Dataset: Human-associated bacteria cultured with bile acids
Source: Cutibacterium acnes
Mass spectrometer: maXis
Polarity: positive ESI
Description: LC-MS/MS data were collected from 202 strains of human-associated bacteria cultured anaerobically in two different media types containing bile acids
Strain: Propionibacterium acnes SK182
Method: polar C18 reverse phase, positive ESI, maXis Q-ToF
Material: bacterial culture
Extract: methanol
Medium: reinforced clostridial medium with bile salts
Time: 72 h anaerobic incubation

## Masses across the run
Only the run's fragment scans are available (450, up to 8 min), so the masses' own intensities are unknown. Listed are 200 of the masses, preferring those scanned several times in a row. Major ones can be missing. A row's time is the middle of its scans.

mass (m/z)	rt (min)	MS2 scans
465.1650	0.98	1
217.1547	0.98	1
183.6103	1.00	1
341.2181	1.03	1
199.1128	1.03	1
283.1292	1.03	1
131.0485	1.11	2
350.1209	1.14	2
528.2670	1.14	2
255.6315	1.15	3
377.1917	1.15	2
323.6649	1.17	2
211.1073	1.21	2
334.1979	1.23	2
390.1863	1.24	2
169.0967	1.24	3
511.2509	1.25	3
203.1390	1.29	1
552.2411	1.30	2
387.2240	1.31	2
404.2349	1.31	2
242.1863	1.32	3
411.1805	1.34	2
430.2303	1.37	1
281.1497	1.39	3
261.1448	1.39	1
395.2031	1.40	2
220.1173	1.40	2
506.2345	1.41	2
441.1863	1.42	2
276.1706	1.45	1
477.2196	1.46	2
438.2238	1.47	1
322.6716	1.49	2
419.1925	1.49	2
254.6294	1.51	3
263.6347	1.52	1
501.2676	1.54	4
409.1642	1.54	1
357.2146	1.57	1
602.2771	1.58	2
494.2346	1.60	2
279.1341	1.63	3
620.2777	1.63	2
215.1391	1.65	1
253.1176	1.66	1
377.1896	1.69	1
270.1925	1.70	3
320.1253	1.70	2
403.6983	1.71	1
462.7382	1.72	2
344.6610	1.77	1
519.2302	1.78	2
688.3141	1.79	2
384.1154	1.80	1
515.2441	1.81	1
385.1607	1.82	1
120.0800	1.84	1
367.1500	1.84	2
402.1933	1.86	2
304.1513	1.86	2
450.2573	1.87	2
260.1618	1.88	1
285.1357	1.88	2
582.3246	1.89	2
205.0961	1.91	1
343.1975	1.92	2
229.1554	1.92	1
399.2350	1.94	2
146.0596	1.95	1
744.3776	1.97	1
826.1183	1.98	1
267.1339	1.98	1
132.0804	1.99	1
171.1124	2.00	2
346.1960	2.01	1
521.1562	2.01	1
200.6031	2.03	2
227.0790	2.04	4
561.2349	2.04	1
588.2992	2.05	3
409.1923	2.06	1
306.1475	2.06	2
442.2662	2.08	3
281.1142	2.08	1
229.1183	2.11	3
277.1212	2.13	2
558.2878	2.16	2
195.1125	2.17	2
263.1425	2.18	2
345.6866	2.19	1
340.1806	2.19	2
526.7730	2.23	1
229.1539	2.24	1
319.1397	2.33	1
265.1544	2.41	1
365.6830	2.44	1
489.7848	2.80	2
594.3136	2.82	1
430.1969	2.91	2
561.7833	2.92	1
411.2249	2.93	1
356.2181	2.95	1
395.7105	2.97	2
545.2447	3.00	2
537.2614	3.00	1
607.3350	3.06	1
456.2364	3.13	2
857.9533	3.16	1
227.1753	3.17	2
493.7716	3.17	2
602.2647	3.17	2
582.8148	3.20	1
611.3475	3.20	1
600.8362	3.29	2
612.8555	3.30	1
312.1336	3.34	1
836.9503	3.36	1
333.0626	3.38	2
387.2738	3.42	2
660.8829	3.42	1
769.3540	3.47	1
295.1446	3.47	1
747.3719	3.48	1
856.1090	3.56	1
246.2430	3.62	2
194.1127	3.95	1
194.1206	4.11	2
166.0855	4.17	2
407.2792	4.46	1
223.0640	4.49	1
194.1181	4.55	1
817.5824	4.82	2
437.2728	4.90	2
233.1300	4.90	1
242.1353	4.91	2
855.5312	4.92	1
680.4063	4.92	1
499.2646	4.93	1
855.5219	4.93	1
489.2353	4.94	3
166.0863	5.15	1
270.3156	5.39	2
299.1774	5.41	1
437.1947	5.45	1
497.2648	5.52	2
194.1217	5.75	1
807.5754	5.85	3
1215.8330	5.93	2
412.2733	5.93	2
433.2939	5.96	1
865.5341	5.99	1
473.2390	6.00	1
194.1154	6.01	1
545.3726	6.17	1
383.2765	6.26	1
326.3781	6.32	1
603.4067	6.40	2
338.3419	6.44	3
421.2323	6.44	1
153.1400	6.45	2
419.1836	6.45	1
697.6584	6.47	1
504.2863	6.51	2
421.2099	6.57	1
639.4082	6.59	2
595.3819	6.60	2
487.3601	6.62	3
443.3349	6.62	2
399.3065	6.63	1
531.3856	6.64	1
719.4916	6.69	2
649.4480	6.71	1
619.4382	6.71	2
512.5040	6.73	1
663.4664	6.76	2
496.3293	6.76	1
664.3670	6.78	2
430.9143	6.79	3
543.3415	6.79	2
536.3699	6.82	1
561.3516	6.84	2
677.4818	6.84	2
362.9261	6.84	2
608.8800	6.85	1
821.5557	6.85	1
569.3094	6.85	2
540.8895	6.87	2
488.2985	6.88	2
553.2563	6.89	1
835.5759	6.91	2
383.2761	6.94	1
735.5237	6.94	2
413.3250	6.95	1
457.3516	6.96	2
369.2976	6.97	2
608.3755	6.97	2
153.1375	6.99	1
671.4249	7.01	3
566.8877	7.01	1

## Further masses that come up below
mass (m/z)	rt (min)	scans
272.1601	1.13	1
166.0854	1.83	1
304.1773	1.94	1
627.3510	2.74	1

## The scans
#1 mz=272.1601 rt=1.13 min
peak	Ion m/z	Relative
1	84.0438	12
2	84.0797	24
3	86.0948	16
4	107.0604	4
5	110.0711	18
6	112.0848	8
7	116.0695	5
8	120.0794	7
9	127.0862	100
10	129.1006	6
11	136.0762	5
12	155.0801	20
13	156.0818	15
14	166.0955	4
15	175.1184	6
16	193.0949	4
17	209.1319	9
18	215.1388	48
[M+H]+ of C12H21N3O4; a weak lead is Gly-Pro-Val, CC(C)C(NC(=O)C1CCCN1C(=O)CN)C(=O)O or something close to it. Estimated probability 0.64.
Fragment ions: 84.0438: C4H6NO+; 84.0797: C5H10N+; 107.0604: C6H7N2+; 110.0711: C5H8N3+; 116.0695: C5H10NO2+; 120.0794: C8H10N+; 127.0862: C6H11N2O+; 155.0801: C7H11N2O2+; 215.1388: C10H19N2O3+

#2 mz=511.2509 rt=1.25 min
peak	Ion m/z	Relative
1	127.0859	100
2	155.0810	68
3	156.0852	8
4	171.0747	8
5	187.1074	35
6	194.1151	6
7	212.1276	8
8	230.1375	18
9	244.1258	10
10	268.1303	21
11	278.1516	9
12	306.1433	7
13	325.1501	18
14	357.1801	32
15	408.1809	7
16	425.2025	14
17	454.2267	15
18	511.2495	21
[M+H]+ of C22H34N6O8; a weak lead is CC(NC(=O)C1CCCN1C(=O)CNC(=O)C1CC(O)CN1C(=O)C1CCCN1C(=O)CN)C(=O)O or something close to it. Estimated probability 0.69. Class: Polypeptides.
Fragment ions: 127.0859: C6H11N2O+; 155.0810: C7H11N2O2+; 187.1074: C8H15N2O3+; 212.1276: C11H18NO3+; 230.1375: C11H20NO4+; 306.1433: C15H20N3O4+; 325.1501: C14H21N4O5+; 357.1801: C20H25N2O4+; 425.2025: C19H29N4O7+; 454.2267: C20H32N5O7+; 511.2495: C22H35N6O8+ precursor

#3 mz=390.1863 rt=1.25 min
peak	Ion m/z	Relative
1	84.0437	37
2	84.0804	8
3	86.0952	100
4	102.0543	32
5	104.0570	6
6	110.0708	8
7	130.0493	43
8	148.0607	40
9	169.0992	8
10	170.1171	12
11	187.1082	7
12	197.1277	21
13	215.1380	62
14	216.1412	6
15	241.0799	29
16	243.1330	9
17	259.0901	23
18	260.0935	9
[M+H]+ of C16H27N3O8; a weak lead is Leu-Glu-Glu, CC(C)CC(N)C(=O)NC(CCC(=O)O)C(=O)NC(CCC(=O)O)C(=O)O or something close to it. Estimated probability 0.52. Class: Polypeptides.
Possible structures for C16H27N3O8 [M+H]+ (probability): Leu-Glu-Glu, CC(C)CC(N)C(=O)NC(CCC(=O)O)C(=O)NC(CCC(=O)O)C(=O)O, p=0.40; Ile-Glu-Glu, CCC(C)C(N)C(=O)NC(CCC(=O)O)C(=O)NC(CCC(=O)O)C(=O)O, p=0.06; not listed, p=0.54
Fragment ions: 84.0437: C4H6NO+; 84.0804: C5H10N+; 86.0952: C5H12N+; 102.0543: C4H8NO2+; 110.0708: C5H8N3+; 130.0493: C5H8NO3+; 148.0607: C5H10NO4+; 170.1171: C9H16NO2+; 197.1277: C10H17N2O2+; 215.1380: C10H19N2O3+; 241.0799: C10H13N2O5+; 243.1330: C11H19N2O4+; 259.0901: C10H15N2O6+

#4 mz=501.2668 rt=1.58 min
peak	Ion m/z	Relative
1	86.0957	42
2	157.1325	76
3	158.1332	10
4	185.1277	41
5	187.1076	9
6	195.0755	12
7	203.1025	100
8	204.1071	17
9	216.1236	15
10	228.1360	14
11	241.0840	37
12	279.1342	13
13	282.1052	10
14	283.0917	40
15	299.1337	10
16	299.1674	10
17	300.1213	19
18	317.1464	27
C21H37N6O8+; most likely C21H36N6O8 as [M+H]+. No structure assigned. Estimated probability 0.95. Class: Polypeptides.
Possible structures for C21H36N6O8 [M+H]+ (probability): CC(C)CC(NC(=O)C(C)N)C(=O)NC(CC(N)=O)C(=O)N1CCCC1C(=O)NC(CO)C(=O)O (in silico), p=0.07; CCC(C)C(NC(=O)C(C)N)C(=O)NC(CC(N)=O)C(=O)N1CCCC1C(=O)NC(CO)C(=O)O (in silico), p=0.04; not listed, p=0.89
Fragment ions: 86.0957: C5H12N+; 157.1325: C8H17N2O+; 185.1277: C9H17N2O2+; 187.1076: C8H15N2O3+; 195.0755: C9H11N2O3+; 216.1236: C11H14N5+; 241.0840: C15H13O3+; 279.1342: C14H19N2O4+; 283.0917: C12H15N2O6+; 299.1337: C12H19N4O5+; 317.1464: C14H23NO7+•

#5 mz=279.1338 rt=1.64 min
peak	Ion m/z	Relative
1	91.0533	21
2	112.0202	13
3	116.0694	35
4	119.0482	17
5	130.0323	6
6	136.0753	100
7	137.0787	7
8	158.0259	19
[M+H]+ of C14H18N2O4. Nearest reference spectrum tyrosyl-proline, NC(Cc1ccc(O)cc1)C(=O)N1CCCC1C(=O)O; the fit is partial, so an isomer is as likely. Belongs to Organic acids and derivatives / Carboxylic acids and derivatives.
Fragment ions: 91.0533: C7H7+; 116.0694: C5H10NO2+; 119.0482: C8H7O+; 136.0753: C8H10NO+

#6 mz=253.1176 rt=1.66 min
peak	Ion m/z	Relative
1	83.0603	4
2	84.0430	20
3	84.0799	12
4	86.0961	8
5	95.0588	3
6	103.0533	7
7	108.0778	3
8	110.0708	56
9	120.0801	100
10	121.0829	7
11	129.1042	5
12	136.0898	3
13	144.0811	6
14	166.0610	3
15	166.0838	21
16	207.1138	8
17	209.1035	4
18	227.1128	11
Likely Ser-phe, NC(CO)C(=O)NC(Cc1ccccc1)C(=O)O or a close isomer (C12H16N2O4, [M+H]+). Estimated probability 0.71. Class: Carboxylic acids and derivatives.
Possible structures for C12H16N2O4 [M+H]+ (probability): Ser-phe, NC(CO)C(=O)NC(Cc1ccccc1)C(=O)O, p=0.28; H-Phe-Ser-OH, NC(Cc1ccccc1)C(=O)NC(CO)C(=O)O, p=0.05; not listed, p=0.67
Fragment ions: 84.0799: C5H10N+; 86.0961: C5H12N+; 103.0533: C8H7+; 120.0801: C8H10N+; 144.0811: C10H10N+

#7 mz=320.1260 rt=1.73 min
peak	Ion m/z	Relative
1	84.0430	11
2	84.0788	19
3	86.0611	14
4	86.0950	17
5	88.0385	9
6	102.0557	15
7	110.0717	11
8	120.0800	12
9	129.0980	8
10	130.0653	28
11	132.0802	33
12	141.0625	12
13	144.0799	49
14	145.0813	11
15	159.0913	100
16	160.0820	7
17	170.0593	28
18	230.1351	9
Likely Tryptophyl-Aspartate, NC(Cc1c[nH]c2ccccc12)C(=O)NC(CC(=O)O)C(=O)O or a close isomer (C15H17N3O5, [M+H]+). Estimated probability 0.72. Class: Carboxylic acids and derivatives.
Fragment ions: 88.0385: C3H6NO2+; 110.0717: C5H8N3+; 120.0800: C8H10N+; 130.0653: C9H8N+; 132.0802: C9H10N+; 144.0799: C10H10N+; 159.0913: C10H11N2+; 170.0593: C11H8NO+

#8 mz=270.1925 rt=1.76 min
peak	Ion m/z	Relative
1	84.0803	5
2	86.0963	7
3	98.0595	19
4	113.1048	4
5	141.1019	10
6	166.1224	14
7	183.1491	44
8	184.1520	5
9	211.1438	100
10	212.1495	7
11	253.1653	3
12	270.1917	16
C12H24N5O2+; most likely C12H23N5O2 as [M+H]+. No structure assigned. Estimated probability 0.97. Class: Carboxylic acids and derivatives.
Possible structures for C12H23N5O2 [M+H]+ (probability): cyclo(L-Leu-Arg), CC(C)CC1NC(=O)C(CCCNC(=N)N)NC1=O, p=0.44; CCC(C)C1NC(=O)C(CCCNC(=N)N)NC1=O (in silico), p=0.07; not listed, p=0.49
Fragment ions: 84.0803: C5H10N+; 86.0963: C5H12N+; 98.0595: C5H8NO+; 141.1019: C7H13N2O+; 166.1224: C10H16NO+; 183.1491: C10H19N2O+; 211.1438: C11H19N2O2+; 270.1917: C12H24N5O2+ precursor

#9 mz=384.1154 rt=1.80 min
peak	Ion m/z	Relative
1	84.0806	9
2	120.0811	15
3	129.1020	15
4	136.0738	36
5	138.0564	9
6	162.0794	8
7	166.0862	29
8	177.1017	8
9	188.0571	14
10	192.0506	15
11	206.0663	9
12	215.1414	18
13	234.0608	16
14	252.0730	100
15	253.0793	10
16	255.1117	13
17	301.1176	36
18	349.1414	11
Likely S-N6-succinyladenosine, O=C(O)CC(Nc1ncnc2c1ncn2C1OC(CO)C(O)C1O)C(=O)O (C14H17N5O8, [M+H]+). Estimated probability 0.77. Class: Purine nucleosides.
Possible structures for C14H17N5O8 [M+H]+ (probability): S-N6-succinyladenosine, O=C(O)CC(Nc1ncnc2c1ncn2C1OC(CO)C(O)C1O)C(=O)O, p=0.77; not listed, p=0.23
Fragment ions: 84.0806: C5H10N+; 120.0811: C8H10N+; 129.1020: C6H13N2O+; 136.0738: C6H8N4+•; 166.0862: C9H12NO2+; 177.1017: C10H13N2O+; 255.1117: C13H13N5O+•

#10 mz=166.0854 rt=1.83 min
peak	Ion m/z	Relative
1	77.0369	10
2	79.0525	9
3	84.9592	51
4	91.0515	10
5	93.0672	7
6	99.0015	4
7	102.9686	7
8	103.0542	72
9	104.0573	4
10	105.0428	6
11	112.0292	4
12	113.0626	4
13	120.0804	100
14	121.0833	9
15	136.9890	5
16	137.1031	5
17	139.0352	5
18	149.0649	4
[M+H]+ of C9H11NO2; best candidate, uncertain: Phenylalanine, NC(Cc1ccccc1)C(=O)O. A better scan would help confirm this. Estimated probability 0.66.
Possible structures for C9H11NO2 [M+H]+ (probability): Phenylalanine, NC(Cc1ccccc1)C(=O)O, p=0.66; not listed, p=0.34
Fragment ions: 103.0542: C8H7+; 120.0804: C8H10N+

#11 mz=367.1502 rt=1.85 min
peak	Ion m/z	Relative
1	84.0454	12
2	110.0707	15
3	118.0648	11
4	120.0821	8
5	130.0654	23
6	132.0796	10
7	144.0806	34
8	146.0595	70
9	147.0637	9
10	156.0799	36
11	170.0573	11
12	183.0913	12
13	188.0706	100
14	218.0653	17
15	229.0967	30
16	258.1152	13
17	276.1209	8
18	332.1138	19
Level 3: C17H22N2O7 | [M+H]+ | 1-beta-D-Glucopyranosyl-L-tryptophan or isomer | c1cccc2c1c(CC(N)C(=O)O)cn2C1OC(CO)C(O)C(O)C1O. Compound class: Nucleosides, nucleotides, and analogues / Nucleoside and nucleotide analogues.
Fragment ions: 118.0648: C8H8N+; 130.0654: C9H8N+; 132.0796: C9H10N+; 144.0806: C10H10N+; 146.0595: C9H8NO+; 156.0799: C11H10N+; 170.0573: C8H10O4+•; 183.0913: C12H11N2+; 188.0706: C11H10NO2+; 218.0653: C8H12NO6+; 229.0967: C13H13N2O2+; 276.1209: C15H18NO4+

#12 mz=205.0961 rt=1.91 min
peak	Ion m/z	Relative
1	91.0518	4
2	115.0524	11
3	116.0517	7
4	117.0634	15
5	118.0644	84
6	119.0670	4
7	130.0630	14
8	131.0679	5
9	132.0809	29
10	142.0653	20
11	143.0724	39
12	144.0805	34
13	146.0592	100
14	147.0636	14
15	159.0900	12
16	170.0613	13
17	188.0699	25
Neutral formula C11H12N2O2 ([M+H]+); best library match Tryptophan, SMILES NC(Cc1c[nH]c2ccccc12)C(=O)O. Class: Organoheterocyclic compounds / Indoles and derivatives.
Fragment ions: 118.0644: C8H8N+ (piece *c1c[nH]c2ccccc12); 132.0809: C9H10N+ (piece *Cc1c[nH]c2ccccc12); 142.0653: C10H8N+; 143.0724: C10H9N+•; 144.0805: C10H10N+; 146.0592: C9H8NO+; 188.0699: C11H10NO2+

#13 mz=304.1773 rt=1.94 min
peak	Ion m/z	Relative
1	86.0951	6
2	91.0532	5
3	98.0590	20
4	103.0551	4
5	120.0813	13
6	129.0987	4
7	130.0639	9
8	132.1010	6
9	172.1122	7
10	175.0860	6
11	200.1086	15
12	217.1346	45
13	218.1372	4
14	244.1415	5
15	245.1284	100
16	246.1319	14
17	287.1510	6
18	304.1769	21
Likely N=C(N)NCCCC1NC(=O)C(Cc2ccccc2)NC1=O or a close isomer (C15H21N5O2, [M+H]+). Estimated probability 0.73. Class: Carboxylic acids and derivatives.
Fragment ions: 86.0951: C5H12N+; 91.0532: C7H7+; 98.0590: C5H8NO+; 120.0813: C8H10N+; 130.0639: C9H8N+; 132.1010: C6H14NO2+; 172.1122: C12H14N+; 175.0860: C10H11N2O+; 245.1284: C14H17N2O2+; 304.1769: C15H22N5O2+ precursor

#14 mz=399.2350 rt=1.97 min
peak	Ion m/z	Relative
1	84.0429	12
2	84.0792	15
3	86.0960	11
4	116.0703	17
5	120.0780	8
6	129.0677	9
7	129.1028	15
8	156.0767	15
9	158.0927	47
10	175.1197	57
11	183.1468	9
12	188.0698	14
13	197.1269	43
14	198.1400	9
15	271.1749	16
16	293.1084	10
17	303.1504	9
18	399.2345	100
[M+H]+ of C17H30N6O5; a weak lead is Pyroglutamylisoleucylarginine, CCC(C)C(NC(=O)C1CCC(=O)N1)C(=O)NC(CCCN=C(N)N)C(=O)O or something close to it. Estimated probability 0.56.
Fragment ions: 86.0960: C5H12N+; 116.0703: C5H10NO2+; 156.0767: C6H10N3O2+; 158.0927: C6H12N3O2+; 188.0698: C11H10NO2+; 197.1269: C10H17N2O2+; 271.1749: C12H23N4O3+; 399.2345: C17H31N6O5+ precursor

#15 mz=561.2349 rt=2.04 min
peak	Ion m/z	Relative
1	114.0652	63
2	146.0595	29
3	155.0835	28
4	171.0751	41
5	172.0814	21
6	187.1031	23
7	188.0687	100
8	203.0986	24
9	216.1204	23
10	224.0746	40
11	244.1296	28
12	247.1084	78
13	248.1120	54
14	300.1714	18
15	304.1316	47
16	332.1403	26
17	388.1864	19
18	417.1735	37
Likely phosphoramidon, CC(C)CC(NP(=O)(O)OC1OC(C)C(O)C(O)C1O)C(=O)NC(Cc1c[nH]c2ccccc12)C(=O)O or a close isomer (C23H34N3O10P, [M+NH4]+). A better scan would help confirm this. Estimated probability 0.74.
Possible structures for C23H34N3O10P [M+NH4]+ (probability): phosphoramidon, CC(C)CC(NP(=O)(O)OC1OC(C)C(O)C(O)C1O)C(=O)NC(Cc1c[nH]c2ccccc12)C(=O)O, p=0.40; not listed, p=0.60
Fragment ions: 114.0652: C4H8N3O+; 146.0595: C9H8NO+; 155.0835: C5H16O3P+; 171.0751: C7H11N2O3+; 188.0687: C9H8N4O+•; 224.0746: C7H14NO7+; 248.1120: C10H18NO6+; 300.1714: C15H27NO3P+; 304.1316: C20H18NO2+; 332.1403: C18H23NO3P+

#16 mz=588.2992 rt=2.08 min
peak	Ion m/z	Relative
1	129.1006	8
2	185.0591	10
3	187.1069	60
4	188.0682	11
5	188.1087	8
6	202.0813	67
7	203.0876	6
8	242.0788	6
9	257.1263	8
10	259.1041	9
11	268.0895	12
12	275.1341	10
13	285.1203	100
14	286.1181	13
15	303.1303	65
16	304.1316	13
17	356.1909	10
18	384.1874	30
C24H42N7O10+; most likely C24H41N7O10 as [M+H]+. No structure assigned. Estimated probability 0.94. Class: Carboxylic acids and derivatives.
Fragment ions: 185.0591: C12H9O2+; 187.1069: C8H15N2O3+; 202.0813: C7H12N3O4+; 275.1341: C10H19N4O5+; 286.1181: C15H16N3O3+; 384.1874: C16H26N5O6+

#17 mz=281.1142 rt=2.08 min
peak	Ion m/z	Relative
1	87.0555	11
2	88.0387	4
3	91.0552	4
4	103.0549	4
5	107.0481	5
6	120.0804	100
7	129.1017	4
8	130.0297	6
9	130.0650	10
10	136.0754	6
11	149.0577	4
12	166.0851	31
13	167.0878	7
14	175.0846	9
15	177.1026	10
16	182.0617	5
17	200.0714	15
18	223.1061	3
[M+H]+ of C13H16N2O5: Asp-Phe, NC(CC(=O)O)C(=O)NC(Cc1ccccc1)C(=O)O, or an isomer much like it. Estimated probability 0.92. Class: Carboxylic acids and derivatives.
Fragment ions: 87.0555: C3H7N2O+; 88.0387: C3H6NO2+; 107.0481: C7H7O+; 120.0804: C8H10N+; 130.0650: C9H8N+; 136.0754: C8H10NO+; 166.0851: C9H12NO2+; 177.1026: C10H13N2O+

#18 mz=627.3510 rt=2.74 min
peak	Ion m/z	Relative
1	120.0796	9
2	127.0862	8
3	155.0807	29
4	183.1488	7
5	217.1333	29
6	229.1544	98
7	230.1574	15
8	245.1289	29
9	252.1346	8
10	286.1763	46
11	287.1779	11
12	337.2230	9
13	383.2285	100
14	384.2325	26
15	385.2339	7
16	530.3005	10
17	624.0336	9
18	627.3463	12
Likely Isoleucine, L-prolyl-phenylalanyl-prolylglycyl-prolyl-, CCC(C)C(NC(=O)C1CCCN1C(=O)CNC(=O)C1CCCN1C(=O)C(Cc1ccccc1)NC(=O)C1CCCN1)C(=O)O or a close isomer (C32H46N6O7, [M+H]+). Estimated probability 0.70. Class: Polypeptides.
Fragment ions: 120.0796: C8H10N+; 127.0862: C6H11N2O+; 155.0807: C7H11N2O2+; 183.1488: C10H19N2O+; 217.1333: C13H17N2O+; 229.1544: C11H21N2O3+; 245.1289: C14H17N2O2+; 337.2230: C17H29N4O3+; 383.2285: C18H31N4O5+; 627.3463: C32H47N6O7+ precursor

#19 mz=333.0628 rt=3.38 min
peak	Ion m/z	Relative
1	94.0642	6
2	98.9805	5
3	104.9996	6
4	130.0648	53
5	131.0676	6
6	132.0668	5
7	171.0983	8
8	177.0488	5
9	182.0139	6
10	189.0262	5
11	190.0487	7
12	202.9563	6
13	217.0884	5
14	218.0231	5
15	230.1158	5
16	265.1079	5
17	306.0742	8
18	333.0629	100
Likely Sulfadimethoxine, COc1cc(NS(=O)(=O)c2ccc(N)cc2)nc(OC)n1 or a close isomer (C12H14N4O4S, [M+Na]+). This ion alone may not settle the call. Estimated probability 0.81.
Fragment ions: 94.0642: C6H8N+; 104.9996: C3H5O2S+; 130.0648: C9H8N+; 182.0139: C7H6N2O2S+•; 189.0262: C7H6N2NaO3+; 190.0487: C10H8NO3+; 333.0629: C12H14N4NaO4S+ precursor

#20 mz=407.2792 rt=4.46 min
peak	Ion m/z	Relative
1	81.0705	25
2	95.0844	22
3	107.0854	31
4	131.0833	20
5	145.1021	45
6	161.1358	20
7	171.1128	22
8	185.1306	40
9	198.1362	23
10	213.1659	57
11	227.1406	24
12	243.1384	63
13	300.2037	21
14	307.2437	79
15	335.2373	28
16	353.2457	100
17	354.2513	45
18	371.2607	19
[M+H]+ of C24H38O5; best candidate, uncertain: 3-alpha-7-beta-12-keto, CC(CCC(=O)O)C1CCC2C3C(O)CC4CC(O)CCC4(C)C3CC(=O)C12C.

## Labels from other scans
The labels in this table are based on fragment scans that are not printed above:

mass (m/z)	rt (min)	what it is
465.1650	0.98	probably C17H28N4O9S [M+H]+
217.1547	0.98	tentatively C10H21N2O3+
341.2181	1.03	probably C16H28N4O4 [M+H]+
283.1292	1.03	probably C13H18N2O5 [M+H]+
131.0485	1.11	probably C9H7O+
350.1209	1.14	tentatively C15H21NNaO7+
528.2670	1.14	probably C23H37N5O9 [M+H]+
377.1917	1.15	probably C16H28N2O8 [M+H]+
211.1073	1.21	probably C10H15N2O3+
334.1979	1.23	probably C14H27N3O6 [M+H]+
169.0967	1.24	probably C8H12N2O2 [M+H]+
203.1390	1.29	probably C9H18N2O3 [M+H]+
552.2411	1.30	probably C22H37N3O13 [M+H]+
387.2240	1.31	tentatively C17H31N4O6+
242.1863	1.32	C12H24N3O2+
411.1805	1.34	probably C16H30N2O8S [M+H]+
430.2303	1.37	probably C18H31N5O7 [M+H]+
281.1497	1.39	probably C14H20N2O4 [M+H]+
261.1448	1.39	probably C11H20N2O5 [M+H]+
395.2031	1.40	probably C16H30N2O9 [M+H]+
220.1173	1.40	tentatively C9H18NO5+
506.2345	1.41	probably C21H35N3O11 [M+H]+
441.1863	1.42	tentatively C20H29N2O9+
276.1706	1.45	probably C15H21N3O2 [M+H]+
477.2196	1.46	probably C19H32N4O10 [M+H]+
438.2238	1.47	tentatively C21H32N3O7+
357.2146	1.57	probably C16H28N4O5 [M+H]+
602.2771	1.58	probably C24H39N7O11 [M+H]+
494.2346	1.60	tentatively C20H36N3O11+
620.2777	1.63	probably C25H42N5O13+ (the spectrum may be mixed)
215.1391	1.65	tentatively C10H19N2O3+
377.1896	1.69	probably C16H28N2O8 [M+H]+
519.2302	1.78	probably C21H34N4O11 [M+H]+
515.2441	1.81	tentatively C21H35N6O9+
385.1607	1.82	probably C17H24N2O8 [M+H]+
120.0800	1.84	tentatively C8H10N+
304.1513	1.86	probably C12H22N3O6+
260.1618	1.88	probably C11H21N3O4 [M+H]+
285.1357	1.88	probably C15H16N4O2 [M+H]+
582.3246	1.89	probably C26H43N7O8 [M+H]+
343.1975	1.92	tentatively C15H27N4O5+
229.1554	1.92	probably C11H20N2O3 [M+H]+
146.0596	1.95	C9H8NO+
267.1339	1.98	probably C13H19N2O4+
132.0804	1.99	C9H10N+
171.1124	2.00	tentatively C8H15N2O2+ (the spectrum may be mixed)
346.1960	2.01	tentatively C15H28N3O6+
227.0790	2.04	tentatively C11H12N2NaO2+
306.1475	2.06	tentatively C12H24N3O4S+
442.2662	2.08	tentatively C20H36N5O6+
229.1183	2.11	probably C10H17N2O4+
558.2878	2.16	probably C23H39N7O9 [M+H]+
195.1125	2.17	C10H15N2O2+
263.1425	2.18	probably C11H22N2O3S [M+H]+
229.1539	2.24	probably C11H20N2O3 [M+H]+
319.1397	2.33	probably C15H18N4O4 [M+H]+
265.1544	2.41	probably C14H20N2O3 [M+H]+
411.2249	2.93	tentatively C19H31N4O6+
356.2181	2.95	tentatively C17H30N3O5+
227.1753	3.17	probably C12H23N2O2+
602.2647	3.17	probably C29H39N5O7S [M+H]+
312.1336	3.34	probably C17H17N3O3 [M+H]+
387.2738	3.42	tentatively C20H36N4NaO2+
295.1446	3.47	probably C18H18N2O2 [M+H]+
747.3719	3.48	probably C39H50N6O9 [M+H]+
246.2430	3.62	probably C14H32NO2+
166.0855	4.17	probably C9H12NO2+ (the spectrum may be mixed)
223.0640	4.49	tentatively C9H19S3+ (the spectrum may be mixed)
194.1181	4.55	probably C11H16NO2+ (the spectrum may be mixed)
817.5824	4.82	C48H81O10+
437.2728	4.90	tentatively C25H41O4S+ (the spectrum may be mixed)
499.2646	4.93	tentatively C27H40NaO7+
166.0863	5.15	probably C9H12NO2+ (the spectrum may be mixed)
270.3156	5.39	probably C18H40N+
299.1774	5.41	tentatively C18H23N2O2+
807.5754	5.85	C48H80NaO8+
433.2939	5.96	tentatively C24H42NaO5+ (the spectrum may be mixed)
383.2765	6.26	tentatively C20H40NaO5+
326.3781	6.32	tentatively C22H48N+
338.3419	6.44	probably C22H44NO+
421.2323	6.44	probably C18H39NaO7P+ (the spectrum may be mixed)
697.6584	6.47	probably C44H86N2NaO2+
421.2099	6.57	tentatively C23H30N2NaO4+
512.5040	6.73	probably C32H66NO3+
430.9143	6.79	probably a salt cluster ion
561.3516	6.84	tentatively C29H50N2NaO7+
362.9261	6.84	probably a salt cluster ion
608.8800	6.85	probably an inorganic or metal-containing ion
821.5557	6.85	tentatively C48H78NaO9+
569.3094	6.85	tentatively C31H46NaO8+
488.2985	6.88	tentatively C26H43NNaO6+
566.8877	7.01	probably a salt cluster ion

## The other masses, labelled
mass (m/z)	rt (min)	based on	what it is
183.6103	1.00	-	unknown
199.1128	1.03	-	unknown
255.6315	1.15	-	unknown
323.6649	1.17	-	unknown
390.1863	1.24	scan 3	tentatively Leu-Glu-Glu or an isomer, C16H27N3O8 [M+H]+
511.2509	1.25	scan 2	tentatively CC(NC(=O)C1CCCN1C(=O)CNC(=O)C1CC(O)CN1C(=O)C1CCCN1C(=O)CN)C(=O)O or an isomer, C22H34N6O8 [M+H]+
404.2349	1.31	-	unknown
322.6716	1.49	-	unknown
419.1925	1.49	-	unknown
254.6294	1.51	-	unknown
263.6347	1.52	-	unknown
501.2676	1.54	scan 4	probably C21H36N6O8 [M+H]+
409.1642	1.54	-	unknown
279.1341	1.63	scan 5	tentatively tyrosyl-proline or an isomer, C14H18N2O4 [M+H]+
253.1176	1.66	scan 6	likely Ser-phe or an isomer, C12H16N2O4 [M+H]+
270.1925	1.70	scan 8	probably C12H23N5O2 [M+H]+
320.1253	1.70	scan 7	likely Tryptophyl-Aspartate or an isomer, C15H17N3O5 [M+H]+
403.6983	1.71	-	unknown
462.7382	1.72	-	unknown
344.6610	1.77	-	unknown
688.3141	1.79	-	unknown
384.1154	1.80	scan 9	likely S-N6-succinyladenosine, C14H17N5O8 [M+H]+
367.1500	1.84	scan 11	tentatively 1-beta-D-Glucopyranosyl-L-tryptophan or an isomer, C17H22N2O7 [M+H]+
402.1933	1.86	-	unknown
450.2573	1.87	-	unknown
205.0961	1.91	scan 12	putatively Tryptophan, C11H12N2O2 [M+H]+
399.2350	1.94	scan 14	tentatively Pyroglutamylisoleucylarginine or an isomer, C17H30N6O5 [M+H]+
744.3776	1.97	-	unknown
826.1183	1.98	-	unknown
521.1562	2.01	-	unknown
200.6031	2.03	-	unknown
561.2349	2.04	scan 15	likely phosphoramidon or an isomer, C23H34N3O10P [M+NH4]+
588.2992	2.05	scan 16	probably C24H41N7O10 [M+H]+
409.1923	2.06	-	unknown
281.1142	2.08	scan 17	Asp-Phe or an isomer, C13H16N2O5 [M+H]+
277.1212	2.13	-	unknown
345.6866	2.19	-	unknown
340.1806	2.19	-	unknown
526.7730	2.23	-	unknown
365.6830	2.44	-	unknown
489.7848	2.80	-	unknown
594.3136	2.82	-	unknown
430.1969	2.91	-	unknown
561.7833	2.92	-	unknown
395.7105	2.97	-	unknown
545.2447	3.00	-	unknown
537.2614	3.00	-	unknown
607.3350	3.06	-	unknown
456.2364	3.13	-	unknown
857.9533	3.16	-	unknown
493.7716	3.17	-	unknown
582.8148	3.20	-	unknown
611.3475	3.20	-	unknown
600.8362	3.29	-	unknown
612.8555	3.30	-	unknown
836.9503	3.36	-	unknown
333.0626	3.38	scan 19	likely Sulfadimethoxine or an isomer, C12H14N4O4S [M+Na]+, often an added standard
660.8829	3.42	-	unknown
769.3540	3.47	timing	probably [M+Na]+ of the molecule that gives 747.3719 (C39H50N6O9)
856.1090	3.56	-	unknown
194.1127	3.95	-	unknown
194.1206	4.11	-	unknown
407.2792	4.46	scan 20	tentatively 3-alpha-7-beta-12-keto, C24H38O5 [M+H]+
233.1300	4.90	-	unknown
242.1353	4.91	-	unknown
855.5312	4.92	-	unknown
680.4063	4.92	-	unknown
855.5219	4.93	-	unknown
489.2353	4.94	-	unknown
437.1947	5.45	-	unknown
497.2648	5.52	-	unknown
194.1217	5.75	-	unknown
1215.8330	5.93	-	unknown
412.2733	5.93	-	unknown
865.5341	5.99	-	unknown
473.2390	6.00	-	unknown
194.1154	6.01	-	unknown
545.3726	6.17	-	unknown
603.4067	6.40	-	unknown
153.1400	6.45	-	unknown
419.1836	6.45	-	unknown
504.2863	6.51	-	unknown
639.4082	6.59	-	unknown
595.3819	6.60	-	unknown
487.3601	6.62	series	probably an ethoxylated polymer, in a series with steps of C2H4O
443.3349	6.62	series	probably an ethoxylated polymer, in a series with steps of C2H4O
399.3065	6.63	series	probably an ethoxylated polymer, in a series with steps of C2H4O
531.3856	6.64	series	probably an ethoxylated polymer, in a series with steps of C2H4O
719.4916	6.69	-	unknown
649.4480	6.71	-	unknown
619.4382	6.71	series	probably an ethoxylated polymer, in a series with steps of C2H4O
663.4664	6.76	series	probably an ethoxylated polymer, in a series with steps of C2H4O
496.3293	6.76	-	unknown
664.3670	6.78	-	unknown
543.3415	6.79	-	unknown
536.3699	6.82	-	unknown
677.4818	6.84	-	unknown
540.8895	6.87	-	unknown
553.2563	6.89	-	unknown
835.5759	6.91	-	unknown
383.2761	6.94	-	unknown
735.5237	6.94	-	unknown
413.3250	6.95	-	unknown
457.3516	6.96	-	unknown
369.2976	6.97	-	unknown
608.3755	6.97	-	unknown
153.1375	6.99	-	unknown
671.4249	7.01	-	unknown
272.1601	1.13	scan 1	tentatively Gly-Pro-Val or an isomer, C12H21N3O4 [M+H]+
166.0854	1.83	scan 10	tentatively Phenylalanine, C9H11NO2 [M+H]+
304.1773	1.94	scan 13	likely N=C(N)NCCCC1NC(=O)C(Cc2ccccc2)NC1=O or an isomer, C15H21N5O2 [M+H]+
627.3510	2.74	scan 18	likely Isoleucine, L-prolyl-phenylalanyl-prolylglycyl-prolyl- or an isomer, C32H46N6O7 [M+H]+

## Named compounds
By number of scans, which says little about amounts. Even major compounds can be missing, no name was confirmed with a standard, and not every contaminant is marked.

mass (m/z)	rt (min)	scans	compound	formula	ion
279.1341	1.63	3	tentatively tyrosyl-proline or an isomer	C14H18N2O4	[M+H]+
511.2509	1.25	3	tentatively CC(NC(=O)C1CCCN1C(=O)CNC(=O)C1CC(O)CN1C(=O)C1CCCN1C(=O)CN)C(=O)O or an isomer	C22H34N6O8	[M+H]+
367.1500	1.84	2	tentatively 1-beta-D-Glucopyranosyl-L-tryptophan or an isomer	C17H22N2O7	[M+H]+
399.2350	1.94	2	tentatively Pyroglutamylisoleucylarginine or an isomer	C17H30N6O5	[M+H]+
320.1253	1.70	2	likely Tryptophyl-Aspartate or an isomer	C15H17N3O5	[M+H]+
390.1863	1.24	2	tentatively Leu-Glu-Glu or an isomer	C16H27N3O8	[M+H]+
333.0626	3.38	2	likely Sulfadimethoxine or an isomer, often an added standard	C12H14N4O4S	[M+Na]+
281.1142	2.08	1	Asp-Phe or an isomer	C13H16N2O5	[M+H]+
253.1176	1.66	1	likely Ser-phe or an isomer	C12H16N2O4	[M+H]+
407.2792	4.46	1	tentatively 3-alpha-7-beta-12-keto	C24H38O5	[M+H]+
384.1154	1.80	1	likely S-N6-succinyladenosine	C14H17N5O8	[M+H]+
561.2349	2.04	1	likely phosphoramidon or an isomer	C23H34N3O10P	[M+NH4]+
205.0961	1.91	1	putatively Tryptophan	C11H12N2O2	[M+H]+
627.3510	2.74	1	likely Isoleucine, L-prolyl-phenylalanyl-prolylglycyl-prolyl- or an isomer	C32H46N6O7	[M+H]+
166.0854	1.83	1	tentatively Phenylalanine	C9H11NO2	[M+H]+
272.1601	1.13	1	tentatively Gly-Pro-Val or an isomer	C12H21N3O4	[M+H]+
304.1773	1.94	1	likely N=C(N)NCCCC1NC(=O)C(Cc2ccccc2)NC1=O or an isomer	C15H21N5O2	[M+H]+